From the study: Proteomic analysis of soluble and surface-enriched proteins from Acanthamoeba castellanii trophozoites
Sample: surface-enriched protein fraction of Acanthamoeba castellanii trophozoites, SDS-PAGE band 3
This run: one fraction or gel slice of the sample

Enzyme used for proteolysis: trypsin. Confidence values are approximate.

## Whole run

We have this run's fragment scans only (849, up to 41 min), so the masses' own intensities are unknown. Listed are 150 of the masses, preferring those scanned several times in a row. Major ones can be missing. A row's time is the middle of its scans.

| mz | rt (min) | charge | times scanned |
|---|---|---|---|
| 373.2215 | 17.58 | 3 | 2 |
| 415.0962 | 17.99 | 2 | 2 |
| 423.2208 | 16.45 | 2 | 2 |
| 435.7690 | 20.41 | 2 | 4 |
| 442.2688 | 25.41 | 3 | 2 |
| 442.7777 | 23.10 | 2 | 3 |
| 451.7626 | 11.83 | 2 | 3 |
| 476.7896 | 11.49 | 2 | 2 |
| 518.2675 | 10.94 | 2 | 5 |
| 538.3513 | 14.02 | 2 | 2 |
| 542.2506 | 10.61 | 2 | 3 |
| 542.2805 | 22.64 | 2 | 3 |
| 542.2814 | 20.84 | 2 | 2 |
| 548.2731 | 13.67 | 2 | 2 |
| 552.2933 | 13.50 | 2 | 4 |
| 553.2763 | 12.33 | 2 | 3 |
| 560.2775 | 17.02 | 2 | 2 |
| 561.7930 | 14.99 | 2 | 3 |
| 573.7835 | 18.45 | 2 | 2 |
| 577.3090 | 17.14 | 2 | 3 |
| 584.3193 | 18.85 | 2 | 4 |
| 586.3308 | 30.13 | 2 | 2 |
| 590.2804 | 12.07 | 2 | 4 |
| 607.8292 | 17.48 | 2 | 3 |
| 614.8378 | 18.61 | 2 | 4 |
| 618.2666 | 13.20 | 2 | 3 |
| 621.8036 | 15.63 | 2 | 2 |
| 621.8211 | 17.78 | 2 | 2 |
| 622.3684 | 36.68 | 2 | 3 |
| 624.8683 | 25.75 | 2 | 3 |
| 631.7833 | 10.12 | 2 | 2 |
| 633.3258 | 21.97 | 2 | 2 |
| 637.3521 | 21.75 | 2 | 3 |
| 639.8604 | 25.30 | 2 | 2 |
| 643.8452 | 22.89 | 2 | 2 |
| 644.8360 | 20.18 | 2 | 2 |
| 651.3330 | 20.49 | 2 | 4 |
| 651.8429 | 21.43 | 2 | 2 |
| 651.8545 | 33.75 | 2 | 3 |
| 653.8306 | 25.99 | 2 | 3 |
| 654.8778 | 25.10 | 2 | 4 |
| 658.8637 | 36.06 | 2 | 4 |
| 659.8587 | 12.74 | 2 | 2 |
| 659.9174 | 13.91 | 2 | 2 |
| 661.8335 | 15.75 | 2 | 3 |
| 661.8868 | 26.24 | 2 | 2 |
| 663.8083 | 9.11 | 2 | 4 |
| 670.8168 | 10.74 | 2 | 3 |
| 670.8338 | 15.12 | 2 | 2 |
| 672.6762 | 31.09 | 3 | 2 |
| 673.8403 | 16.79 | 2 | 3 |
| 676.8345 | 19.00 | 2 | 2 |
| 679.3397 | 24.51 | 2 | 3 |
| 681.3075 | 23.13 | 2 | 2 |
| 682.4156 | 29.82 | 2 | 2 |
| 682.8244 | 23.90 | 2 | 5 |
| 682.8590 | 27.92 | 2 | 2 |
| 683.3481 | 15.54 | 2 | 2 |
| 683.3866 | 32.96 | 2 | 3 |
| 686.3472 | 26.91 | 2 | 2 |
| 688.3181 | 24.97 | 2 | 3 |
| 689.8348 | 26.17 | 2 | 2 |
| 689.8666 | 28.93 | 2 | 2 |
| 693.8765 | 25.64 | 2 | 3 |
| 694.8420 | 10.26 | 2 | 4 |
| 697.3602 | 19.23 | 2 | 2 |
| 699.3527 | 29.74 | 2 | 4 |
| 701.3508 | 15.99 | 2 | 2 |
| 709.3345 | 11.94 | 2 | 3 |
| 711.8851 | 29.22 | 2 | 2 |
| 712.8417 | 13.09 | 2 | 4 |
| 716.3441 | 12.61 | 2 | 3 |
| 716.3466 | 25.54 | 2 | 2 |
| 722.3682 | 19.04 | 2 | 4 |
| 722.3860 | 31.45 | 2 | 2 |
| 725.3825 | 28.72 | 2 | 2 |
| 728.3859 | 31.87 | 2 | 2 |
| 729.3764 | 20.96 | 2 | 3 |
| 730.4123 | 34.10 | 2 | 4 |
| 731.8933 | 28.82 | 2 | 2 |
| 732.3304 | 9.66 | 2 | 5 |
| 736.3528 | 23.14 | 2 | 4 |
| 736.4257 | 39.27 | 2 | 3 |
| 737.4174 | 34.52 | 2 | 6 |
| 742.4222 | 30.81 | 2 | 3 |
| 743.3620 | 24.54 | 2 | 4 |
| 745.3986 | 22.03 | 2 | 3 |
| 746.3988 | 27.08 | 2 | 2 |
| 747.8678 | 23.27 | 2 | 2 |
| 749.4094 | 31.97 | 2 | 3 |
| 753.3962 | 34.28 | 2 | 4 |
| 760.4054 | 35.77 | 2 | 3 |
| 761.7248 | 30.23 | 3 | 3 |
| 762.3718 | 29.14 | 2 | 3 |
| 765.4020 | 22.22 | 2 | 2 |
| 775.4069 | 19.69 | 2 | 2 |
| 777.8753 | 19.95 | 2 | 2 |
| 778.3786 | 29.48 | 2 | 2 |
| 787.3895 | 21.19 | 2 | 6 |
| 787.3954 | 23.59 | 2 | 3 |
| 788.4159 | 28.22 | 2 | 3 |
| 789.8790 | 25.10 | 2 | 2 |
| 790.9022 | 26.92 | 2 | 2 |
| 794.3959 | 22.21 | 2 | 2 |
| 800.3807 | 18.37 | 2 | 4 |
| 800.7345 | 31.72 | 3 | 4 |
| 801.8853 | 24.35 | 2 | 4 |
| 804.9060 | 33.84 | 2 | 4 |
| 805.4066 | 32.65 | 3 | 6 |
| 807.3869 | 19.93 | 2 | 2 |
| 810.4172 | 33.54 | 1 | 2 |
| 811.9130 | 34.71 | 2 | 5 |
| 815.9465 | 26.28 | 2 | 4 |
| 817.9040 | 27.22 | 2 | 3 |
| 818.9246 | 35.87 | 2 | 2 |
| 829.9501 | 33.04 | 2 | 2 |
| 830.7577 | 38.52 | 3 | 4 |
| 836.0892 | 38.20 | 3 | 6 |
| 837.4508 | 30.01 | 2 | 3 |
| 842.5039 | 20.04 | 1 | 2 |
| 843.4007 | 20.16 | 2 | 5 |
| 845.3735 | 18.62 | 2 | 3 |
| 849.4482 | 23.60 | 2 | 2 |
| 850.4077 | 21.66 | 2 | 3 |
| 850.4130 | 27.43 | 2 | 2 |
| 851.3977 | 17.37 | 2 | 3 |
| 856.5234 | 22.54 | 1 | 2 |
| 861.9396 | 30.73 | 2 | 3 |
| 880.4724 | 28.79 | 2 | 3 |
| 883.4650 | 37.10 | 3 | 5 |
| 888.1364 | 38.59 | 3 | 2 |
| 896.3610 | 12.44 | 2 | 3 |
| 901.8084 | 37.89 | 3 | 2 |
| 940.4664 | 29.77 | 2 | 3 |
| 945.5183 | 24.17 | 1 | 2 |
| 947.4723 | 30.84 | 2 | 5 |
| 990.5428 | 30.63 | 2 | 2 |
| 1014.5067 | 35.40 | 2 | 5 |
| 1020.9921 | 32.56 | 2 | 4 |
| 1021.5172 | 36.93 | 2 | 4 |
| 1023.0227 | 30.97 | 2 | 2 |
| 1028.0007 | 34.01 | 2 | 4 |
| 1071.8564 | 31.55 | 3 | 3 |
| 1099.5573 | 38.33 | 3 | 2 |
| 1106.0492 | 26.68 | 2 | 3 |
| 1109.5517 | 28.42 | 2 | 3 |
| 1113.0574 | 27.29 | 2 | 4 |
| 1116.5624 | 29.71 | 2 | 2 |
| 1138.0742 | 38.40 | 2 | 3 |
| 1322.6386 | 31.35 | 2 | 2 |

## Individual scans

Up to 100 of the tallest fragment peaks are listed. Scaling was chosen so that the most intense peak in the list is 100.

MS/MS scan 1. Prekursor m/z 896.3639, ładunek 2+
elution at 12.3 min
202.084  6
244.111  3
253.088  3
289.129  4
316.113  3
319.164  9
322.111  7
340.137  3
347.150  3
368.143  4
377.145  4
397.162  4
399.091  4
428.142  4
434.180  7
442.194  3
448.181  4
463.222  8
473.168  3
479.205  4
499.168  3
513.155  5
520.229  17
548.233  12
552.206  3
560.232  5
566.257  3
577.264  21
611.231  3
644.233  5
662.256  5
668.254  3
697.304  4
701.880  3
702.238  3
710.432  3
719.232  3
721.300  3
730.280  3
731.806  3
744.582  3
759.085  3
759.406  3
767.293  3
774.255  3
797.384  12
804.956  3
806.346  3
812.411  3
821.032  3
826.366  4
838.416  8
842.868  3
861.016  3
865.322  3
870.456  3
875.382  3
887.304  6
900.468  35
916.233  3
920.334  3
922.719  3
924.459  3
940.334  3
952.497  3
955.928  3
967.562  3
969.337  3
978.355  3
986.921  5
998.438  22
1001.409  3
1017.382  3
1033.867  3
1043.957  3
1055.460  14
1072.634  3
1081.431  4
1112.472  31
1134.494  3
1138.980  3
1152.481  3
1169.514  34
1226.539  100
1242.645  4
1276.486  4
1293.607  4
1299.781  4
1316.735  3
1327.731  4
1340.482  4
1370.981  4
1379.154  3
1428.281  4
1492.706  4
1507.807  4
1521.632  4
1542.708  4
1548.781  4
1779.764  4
Putative IDs: {"GGSGGSYGGGGSGGGYGGGSGSR": "fairly confident"}
Identified fragments:
202.08 b3+
463.22 y5+
548.23 y14-NH3++
560.23 y7-NH3+
577.26 y7+
662.26 b9-H2O+
920.33 b13-H2O+
998.44 y12+
1055.46 y13+
1112.47 y14+
1152.48 y15-NH3+
1169.51 y15+
1226.54 y16+

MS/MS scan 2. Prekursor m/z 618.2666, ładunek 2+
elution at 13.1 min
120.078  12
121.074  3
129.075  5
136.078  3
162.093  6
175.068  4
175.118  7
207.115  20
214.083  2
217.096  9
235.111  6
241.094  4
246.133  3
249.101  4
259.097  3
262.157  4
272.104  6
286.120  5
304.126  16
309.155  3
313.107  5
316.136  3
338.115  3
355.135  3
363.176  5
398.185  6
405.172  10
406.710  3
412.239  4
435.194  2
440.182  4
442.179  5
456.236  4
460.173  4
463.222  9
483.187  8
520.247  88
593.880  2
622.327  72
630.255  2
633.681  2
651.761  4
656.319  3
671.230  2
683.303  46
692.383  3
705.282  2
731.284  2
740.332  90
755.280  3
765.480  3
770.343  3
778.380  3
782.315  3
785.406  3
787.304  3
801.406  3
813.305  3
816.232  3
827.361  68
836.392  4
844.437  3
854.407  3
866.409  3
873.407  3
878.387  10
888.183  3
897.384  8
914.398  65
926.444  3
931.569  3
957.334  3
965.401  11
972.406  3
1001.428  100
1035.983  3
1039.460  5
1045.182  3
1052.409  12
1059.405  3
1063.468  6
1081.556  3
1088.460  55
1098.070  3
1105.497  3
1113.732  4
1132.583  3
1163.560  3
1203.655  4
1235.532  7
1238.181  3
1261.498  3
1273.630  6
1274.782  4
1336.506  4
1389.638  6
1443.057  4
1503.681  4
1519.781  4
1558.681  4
Putative IDs: {"FSSSSGYGGGSSR": "confident"}
Identified fragments:
120.08 immonium F
136.08 immonium Y
175.12 y1+
207.12 a2+
217.10 b2-H2O+
235.11 b2+
304.13 b3-H2O+
405.17 y9-H2O++
463.22 y5+
520.25 y6+
683.30 y7+
740.33 y8+
827.36 y9+
897.38 y10-NH3+
914.40 y10+
1001.43 y11+
1088.46 y12+
1235.53 prec+

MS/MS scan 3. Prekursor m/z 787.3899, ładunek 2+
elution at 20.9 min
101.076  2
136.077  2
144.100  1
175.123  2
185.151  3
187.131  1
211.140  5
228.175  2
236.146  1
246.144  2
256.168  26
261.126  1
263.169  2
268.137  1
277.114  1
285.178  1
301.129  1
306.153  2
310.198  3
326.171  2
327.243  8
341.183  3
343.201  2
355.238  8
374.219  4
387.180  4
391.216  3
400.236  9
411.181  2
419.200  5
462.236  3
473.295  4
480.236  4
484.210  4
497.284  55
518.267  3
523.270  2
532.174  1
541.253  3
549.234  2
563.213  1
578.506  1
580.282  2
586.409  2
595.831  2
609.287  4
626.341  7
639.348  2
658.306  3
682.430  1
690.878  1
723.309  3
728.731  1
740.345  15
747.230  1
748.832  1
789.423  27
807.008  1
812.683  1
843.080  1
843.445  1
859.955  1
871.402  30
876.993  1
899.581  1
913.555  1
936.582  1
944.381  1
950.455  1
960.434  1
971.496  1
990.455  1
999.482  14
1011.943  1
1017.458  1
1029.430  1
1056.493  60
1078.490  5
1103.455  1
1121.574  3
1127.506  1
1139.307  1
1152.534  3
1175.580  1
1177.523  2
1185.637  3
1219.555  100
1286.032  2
Putative IDs: {"AALVYGQMNEPPGAR": "confident"}
Identified fragments:
136.08 immonium Y
175.12 y1+
228.18 a3+
256.17 b3+
327.24 a4+
355.24 b4+
400.24 y4+
497.28 y5+
609.29 y6-NH3+
626.34 y6+
871.40 y8+
999.48 y9+
1056.49 y10+
1219.56 y11+

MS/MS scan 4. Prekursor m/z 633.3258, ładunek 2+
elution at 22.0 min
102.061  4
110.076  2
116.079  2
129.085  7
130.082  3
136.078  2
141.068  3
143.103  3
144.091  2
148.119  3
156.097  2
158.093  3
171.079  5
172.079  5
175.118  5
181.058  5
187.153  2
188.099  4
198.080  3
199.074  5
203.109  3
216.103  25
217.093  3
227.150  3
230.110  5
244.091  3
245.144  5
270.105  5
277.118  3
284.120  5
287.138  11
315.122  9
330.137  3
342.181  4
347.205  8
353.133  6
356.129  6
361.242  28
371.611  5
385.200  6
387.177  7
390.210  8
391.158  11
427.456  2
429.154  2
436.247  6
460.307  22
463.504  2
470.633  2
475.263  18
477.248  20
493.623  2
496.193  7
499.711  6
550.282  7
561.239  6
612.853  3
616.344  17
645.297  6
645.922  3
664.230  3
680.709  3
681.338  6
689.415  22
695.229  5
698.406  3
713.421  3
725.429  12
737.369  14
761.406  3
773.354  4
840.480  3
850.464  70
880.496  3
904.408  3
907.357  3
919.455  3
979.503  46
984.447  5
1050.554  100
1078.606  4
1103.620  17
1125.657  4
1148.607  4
Putative IDs: {"TNAENEFVTIK": "leaning"}
Identified fragments:
199.07 b2-NH3+
270.11 b3-NH3+
287.14 b3+
361.24 y3+
391.16 internal-NEF
460.31 y4+
850.46 y7+
979.50 y8+
1050.55 y9+

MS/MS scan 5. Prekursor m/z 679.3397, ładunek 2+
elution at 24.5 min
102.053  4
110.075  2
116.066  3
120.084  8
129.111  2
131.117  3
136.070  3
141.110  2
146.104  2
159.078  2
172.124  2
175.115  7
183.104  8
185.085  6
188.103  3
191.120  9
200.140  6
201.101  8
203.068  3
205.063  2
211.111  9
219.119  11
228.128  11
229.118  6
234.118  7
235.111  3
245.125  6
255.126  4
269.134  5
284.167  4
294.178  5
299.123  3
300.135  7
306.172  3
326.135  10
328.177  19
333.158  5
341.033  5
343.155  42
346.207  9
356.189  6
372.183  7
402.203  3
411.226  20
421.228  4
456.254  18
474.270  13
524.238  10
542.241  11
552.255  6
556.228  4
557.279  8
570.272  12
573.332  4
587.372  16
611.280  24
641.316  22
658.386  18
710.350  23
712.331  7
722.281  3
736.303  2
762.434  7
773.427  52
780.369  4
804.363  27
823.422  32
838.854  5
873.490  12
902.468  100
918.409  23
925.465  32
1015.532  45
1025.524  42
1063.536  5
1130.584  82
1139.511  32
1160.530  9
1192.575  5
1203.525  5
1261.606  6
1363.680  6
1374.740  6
Putative IDs: {"LNDLEDALQQAK": "fairly confident"}
Identified fragments:
200.14 a2+
211.11 b2-NH3+
326.14 b3-NH3+
343.16 b3+
346.21 y3+
456.25 b4+
474.27 y4+
557.28 y10-NH3++
658.39 y6+
773.43 y7+
902.47 y8+
1015.53 y9+
1130.58 y10+

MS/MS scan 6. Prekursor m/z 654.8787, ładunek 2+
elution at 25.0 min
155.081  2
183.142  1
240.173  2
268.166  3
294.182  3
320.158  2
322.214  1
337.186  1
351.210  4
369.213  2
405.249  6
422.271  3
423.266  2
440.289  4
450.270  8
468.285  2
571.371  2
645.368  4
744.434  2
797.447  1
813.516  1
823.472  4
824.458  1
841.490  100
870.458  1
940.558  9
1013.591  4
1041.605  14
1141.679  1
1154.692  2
Putative IDs: {"GPITVPVGAATLGR": "fairly confident"}
Identified fragments:
155.08 b2+
240.17 a3+
268.17 b3+
369.21 b4+
440.29 a5+
450.27 b5-H2O+
468.29 b5+
645.37 y7+
744.43 y8+
823.47 y9-H2O+
824.46 y9-NH3+
841.49 y9+
940.56 y10+
1041.61 y11+
1154.69 y12+

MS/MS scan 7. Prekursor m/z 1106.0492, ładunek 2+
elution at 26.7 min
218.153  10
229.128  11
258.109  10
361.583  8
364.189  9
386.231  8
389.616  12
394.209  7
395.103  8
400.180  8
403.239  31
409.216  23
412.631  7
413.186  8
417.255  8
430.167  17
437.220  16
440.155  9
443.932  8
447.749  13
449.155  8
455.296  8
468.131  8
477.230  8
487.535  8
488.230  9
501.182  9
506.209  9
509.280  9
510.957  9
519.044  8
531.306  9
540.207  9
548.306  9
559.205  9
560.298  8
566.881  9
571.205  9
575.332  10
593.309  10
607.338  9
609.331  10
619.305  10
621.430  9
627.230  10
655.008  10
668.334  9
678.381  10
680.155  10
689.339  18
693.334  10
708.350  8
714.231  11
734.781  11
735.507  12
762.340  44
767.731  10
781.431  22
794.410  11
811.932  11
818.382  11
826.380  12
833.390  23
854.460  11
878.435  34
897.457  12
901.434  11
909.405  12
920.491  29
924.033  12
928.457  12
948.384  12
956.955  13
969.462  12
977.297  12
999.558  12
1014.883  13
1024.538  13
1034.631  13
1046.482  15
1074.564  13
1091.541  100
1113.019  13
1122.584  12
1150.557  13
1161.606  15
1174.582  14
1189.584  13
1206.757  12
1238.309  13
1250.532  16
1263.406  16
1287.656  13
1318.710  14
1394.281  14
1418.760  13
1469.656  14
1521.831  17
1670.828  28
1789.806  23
Putative IDs: {"LGEHNIDVLEGNEQFINAAK": "fairly confident"}
Identified fragments:
218.15 y2+
403.24 y4+
437.22 b4+
708.35 y13-NH3++
762.34 b7-NH3+
878.44 b8+
920.49 y8+
1091.54 y10+

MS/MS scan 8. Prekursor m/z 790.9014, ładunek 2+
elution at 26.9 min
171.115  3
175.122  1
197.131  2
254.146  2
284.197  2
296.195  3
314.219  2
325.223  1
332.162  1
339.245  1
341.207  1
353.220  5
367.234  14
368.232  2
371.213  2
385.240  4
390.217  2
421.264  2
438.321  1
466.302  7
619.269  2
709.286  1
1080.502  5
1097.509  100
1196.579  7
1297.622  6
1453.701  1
Putative IDs: {"AVITVPAYFNDSQR": "confident"}
Identified fragments:
171.12 b2+
175.12 y1+
197.13 internal-VP
284.20 b3+
332.16 internal-PAY
367.23 b4-H2O+
385.24 b4+
390.22 y3+
466.30 b5-H2O+
619.27 y5+
1080.50 y9-NH3+
1097.51 y9+
1196.58 y10+
1297.62 y11+

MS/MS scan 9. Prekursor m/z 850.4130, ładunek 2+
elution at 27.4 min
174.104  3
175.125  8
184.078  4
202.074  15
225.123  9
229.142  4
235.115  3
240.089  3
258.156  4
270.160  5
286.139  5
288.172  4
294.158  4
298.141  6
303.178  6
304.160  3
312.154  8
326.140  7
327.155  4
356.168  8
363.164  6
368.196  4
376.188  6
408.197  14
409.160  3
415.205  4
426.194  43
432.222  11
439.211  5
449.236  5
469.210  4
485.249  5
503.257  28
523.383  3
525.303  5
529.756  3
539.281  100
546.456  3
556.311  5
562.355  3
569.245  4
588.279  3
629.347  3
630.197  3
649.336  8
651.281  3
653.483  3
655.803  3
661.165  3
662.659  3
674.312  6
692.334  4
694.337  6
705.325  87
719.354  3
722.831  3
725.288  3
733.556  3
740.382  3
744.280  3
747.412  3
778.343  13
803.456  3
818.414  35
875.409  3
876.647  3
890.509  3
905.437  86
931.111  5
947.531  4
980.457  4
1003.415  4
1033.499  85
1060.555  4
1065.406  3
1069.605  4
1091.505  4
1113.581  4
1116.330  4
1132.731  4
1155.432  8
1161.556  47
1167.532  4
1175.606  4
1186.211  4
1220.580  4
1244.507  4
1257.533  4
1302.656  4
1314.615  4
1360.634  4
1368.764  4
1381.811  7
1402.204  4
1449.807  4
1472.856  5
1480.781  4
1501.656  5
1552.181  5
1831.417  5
Putative IDs: {"[Gln->pyro-Glu]-QISNLQQSISDAEQR": "confident"}
Identified fragments:
225.12 b2+
303.18 y2+
312.15 b3+
426.19 b4+
432.22 y3+
485.25 y4-H2O+
503.26 y4+
539.28 b5+
649.34 b6-H2O+
705.33 y6+
818.41 y7+
905.44 y8+
1033.50 y9+
1161.56 y10+

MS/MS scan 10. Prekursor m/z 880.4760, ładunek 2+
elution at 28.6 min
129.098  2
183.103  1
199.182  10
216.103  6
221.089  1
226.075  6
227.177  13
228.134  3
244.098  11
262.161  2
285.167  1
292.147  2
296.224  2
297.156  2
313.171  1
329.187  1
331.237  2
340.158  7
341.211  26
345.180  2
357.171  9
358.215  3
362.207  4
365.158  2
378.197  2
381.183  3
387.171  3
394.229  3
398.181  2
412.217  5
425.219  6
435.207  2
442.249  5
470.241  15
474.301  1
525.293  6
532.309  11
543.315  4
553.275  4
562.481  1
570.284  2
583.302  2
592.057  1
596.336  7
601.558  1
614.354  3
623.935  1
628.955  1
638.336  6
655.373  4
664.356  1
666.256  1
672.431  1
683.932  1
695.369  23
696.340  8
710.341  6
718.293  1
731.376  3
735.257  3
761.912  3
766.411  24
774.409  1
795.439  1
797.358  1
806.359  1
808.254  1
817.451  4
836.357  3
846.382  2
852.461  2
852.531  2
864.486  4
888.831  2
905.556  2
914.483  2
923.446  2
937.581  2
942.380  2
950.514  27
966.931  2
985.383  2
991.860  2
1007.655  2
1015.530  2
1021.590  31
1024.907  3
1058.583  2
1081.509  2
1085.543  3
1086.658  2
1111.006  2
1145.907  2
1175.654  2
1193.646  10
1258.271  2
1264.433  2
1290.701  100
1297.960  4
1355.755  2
Putative IDs: {"IINEPTAAALAYGLTNK": "confident"}
Identified fragments:
199.18 a2+
227.18 b2+
228.13 internal-IN
345.18 y3-NH3+
362.21 y3+
412.22 internal-PTAAA
532.31 y5+
695.37 y6+
766.41 y7+
950.51 y9+
1175.65 y12-H2O+
1193.65 y12+
1290.70 y13+

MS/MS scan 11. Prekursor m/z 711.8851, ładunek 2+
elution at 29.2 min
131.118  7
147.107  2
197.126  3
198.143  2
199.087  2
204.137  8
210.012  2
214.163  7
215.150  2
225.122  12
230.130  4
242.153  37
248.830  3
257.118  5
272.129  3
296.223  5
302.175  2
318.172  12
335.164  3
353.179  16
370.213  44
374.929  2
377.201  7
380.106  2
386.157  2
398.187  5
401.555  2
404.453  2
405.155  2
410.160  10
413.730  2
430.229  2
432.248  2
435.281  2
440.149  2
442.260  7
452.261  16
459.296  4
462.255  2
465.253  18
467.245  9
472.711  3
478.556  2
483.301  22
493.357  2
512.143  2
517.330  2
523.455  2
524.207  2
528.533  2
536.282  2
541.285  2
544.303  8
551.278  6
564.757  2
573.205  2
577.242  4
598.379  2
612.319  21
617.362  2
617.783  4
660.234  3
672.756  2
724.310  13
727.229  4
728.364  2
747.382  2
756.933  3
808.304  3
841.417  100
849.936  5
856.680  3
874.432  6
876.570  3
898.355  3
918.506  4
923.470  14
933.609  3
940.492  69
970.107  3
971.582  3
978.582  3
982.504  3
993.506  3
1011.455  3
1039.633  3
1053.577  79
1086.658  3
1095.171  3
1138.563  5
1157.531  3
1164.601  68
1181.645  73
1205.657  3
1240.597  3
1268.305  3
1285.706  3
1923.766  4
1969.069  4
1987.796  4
Putative IDs: {"IQQLVTQFFNGK": "confident"}
Identified fragments:
204.14 y2+
225.12 b2-NH3+
242.15 b2+
318.17 y3+
353.18 b3-NH3+
370.21 b3+
465.25 y4+
483.30 b4+
612.32 y5+
841.42 y7+
923.47 y8-NH3+
940.49 y8+
1053.58 y9+
1164.60 y10-NH3+
1181.65 y10+

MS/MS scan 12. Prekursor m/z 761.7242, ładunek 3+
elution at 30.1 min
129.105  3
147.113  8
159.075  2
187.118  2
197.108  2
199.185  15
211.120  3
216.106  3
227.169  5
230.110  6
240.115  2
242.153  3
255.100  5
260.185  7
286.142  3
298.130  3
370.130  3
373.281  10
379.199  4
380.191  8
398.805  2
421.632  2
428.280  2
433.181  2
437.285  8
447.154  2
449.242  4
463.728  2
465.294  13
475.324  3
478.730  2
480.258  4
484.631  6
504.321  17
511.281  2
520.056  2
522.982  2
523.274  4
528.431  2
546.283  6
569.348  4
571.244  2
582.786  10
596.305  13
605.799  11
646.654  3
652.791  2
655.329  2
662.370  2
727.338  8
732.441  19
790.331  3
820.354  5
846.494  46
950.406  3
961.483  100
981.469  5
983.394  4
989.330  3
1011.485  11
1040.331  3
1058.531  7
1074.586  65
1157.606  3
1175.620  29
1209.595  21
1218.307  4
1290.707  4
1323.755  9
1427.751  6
Putative IDs: {"IITHPNFNGNTLDNDIMLIK": "fairly confident"}
Identified fragments:
147.11 y1+
373.28 y3+
433.18 internal-NFNG
504.32 y4+
596.31 b11-H2O++
732.44 y6+
961.48 y8+
1074.59 y9+
1157.61 y10-H2O+
1175.62 y10+
1209.60 b11+

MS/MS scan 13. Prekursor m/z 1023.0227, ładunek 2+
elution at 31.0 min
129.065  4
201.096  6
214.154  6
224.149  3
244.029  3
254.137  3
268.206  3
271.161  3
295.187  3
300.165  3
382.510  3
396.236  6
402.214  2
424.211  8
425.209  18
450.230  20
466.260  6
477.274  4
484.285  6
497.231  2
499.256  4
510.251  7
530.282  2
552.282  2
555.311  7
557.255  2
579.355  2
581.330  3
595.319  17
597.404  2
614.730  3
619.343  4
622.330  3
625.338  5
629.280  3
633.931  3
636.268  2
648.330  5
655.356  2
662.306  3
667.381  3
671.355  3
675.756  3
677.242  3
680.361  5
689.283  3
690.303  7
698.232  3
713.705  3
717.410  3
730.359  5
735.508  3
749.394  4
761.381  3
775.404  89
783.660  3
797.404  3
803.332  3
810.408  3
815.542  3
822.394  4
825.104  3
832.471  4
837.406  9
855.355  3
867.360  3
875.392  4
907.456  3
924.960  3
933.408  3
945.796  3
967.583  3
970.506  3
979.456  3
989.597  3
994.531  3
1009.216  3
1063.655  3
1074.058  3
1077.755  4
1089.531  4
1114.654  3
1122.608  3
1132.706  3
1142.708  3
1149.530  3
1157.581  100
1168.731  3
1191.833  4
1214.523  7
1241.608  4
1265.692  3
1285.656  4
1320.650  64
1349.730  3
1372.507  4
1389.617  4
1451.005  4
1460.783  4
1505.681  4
Putative IDs: {"QIAELGIYPAVDPLDSTSR": "leaning"}
Identified fragments:
214.15 a2+
424.21 b4-H2O+
425.21 b4-NH3+
450.23 y4+
555.31 b5+
595.32 b6-NH3+
775.40 y7+
1157.58 y11+
1320.65 y12+
1349.73 b13-H2O+

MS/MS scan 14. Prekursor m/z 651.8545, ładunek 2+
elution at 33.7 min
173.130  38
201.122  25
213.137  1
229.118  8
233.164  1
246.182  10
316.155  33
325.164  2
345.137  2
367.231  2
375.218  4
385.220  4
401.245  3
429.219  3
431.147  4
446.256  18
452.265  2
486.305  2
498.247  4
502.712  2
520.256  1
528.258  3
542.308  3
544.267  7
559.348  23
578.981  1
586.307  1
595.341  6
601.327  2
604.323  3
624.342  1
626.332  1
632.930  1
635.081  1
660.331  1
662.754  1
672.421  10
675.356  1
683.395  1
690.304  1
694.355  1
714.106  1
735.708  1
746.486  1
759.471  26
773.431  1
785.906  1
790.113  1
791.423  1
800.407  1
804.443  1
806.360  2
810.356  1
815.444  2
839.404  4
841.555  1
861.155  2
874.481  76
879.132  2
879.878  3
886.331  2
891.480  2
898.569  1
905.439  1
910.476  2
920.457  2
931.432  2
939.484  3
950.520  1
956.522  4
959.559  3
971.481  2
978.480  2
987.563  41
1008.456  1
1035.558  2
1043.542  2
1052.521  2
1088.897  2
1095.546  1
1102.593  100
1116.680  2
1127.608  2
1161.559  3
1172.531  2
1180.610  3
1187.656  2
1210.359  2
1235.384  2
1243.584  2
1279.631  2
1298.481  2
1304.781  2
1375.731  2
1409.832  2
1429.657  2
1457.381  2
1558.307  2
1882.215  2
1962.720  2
Putative IDs: {"SLDLDSIIAEVK": "confident"}
Identified fragments:
173.13 a2+
201.12 b2+
229.12 internal-LD
246.18 y2+
316.16 b3+
375.22 y3+
446.26 y4+
542.31 y5-NH3+
544.27 b5+
559.35 y5+
672.42 y6+
759.47 y7+
874.48 y8+
910.48 b9-H2O+
987.56 y9+
1102.59 y10+

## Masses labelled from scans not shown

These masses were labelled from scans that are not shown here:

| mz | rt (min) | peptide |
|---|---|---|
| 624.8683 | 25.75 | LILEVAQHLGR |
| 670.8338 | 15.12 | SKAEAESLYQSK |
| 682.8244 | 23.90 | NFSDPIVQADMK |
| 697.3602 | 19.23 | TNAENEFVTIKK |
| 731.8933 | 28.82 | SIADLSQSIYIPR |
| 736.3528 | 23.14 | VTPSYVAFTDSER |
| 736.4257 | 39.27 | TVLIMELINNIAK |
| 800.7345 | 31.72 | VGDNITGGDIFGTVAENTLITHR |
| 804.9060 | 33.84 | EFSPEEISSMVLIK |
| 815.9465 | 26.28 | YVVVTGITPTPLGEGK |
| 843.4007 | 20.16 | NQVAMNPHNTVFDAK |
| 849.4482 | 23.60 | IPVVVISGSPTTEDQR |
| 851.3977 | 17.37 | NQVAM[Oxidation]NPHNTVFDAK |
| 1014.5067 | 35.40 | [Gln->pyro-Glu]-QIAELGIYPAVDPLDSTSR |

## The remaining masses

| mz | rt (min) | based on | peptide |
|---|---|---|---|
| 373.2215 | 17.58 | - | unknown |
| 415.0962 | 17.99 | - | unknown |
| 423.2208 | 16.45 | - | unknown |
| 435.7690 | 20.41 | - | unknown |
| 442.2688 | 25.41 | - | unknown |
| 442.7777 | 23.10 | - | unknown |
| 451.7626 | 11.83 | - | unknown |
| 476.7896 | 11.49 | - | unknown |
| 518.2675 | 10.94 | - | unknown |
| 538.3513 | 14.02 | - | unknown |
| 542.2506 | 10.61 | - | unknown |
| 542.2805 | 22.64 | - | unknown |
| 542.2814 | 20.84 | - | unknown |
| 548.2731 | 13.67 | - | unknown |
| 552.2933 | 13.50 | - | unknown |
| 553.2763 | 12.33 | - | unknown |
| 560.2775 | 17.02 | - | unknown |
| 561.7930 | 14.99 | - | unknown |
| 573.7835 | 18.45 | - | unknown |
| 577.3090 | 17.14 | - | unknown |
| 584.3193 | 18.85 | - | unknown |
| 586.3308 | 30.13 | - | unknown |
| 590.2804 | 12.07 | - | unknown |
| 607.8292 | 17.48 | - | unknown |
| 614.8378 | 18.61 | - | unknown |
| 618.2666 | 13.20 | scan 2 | FSSSSGYGGGSSR |
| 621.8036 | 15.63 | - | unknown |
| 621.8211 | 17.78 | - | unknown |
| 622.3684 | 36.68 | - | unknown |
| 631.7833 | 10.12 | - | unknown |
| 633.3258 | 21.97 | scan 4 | TNAENEFVTIK (uncertain) |
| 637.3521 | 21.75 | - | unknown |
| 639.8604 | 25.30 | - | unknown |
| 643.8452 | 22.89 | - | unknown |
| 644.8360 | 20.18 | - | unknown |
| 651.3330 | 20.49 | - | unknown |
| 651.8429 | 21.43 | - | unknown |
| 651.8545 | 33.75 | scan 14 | SLDLDSIIAEVK |
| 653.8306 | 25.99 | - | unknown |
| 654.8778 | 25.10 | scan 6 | GPITVPVGAATLGR |
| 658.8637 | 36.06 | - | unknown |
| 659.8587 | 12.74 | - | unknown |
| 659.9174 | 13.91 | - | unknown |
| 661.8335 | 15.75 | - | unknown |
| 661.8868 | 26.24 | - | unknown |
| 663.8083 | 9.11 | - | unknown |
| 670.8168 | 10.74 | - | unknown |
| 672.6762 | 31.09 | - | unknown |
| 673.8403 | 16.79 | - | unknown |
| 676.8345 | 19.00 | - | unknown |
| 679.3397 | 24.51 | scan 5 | LNDLEDALQQAK |
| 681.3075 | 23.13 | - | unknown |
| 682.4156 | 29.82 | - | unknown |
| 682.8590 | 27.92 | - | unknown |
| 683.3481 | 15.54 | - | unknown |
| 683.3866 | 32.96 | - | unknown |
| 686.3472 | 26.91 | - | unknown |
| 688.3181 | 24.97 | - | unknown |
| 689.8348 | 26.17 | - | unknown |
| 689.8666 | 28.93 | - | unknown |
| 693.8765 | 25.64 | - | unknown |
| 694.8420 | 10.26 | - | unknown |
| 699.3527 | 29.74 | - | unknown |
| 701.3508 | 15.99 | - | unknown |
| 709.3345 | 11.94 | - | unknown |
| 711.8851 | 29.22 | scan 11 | IQQLVTQFFNGK |
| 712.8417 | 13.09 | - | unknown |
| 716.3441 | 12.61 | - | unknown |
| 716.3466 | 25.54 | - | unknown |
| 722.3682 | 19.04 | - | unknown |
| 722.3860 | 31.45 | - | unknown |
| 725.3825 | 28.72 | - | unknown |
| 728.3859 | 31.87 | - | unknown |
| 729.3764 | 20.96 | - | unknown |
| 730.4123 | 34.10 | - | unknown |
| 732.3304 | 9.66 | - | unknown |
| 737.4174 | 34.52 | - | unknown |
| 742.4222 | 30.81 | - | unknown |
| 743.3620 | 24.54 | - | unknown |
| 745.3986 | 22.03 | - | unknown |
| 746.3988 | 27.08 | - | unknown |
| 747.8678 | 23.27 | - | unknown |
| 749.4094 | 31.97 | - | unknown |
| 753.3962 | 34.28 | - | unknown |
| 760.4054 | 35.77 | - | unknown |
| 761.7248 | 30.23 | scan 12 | IITHPNFNGNTLDNDIMLIK |
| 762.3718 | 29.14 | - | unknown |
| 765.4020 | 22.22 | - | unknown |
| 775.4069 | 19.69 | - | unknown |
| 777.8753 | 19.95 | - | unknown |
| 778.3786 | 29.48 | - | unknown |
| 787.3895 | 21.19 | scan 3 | AALVYGQMNEPPGAR |
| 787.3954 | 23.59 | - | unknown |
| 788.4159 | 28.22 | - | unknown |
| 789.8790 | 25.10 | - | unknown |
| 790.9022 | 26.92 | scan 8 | AVITVPAYFNDSQR |
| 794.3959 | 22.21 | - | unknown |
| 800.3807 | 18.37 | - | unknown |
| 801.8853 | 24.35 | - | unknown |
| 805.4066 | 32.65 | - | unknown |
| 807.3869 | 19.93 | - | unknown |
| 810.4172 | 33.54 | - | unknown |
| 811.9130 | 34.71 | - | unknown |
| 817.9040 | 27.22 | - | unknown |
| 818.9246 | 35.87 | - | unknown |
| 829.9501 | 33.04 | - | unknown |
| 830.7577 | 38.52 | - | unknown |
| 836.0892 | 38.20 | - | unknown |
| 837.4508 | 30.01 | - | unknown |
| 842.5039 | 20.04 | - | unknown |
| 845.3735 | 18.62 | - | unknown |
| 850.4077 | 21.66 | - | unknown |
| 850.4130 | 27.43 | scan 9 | [Gln->pyro-Glu]-QISNLQQSISDAEQR |
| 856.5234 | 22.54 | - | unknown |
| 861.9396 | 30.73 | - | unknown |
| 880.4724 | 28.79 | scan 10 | IINEPTAAALAYGLTNK |
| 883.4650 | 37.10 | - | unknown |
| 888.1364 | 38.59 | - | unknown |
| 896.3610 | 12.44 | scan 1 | GGSGGSYGGGGSGGGYGGGSGSR |
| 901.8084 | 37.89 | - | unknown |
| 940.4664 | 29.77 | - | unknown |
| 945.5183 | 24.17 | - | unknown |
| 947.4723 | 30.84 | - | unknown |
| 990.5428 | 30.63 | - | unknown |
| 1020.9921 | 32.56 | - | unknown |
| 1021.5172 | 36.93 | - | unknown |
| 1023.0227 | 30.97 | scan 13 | QIAELGIYPAVDPLDSTSR (uncertain) |
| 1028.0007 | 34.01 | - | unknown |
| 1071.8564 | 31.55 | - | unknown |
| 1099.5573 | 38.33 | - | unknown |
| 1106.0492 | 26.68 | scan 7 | LGEHNIDVLEGNEQFINAAK |
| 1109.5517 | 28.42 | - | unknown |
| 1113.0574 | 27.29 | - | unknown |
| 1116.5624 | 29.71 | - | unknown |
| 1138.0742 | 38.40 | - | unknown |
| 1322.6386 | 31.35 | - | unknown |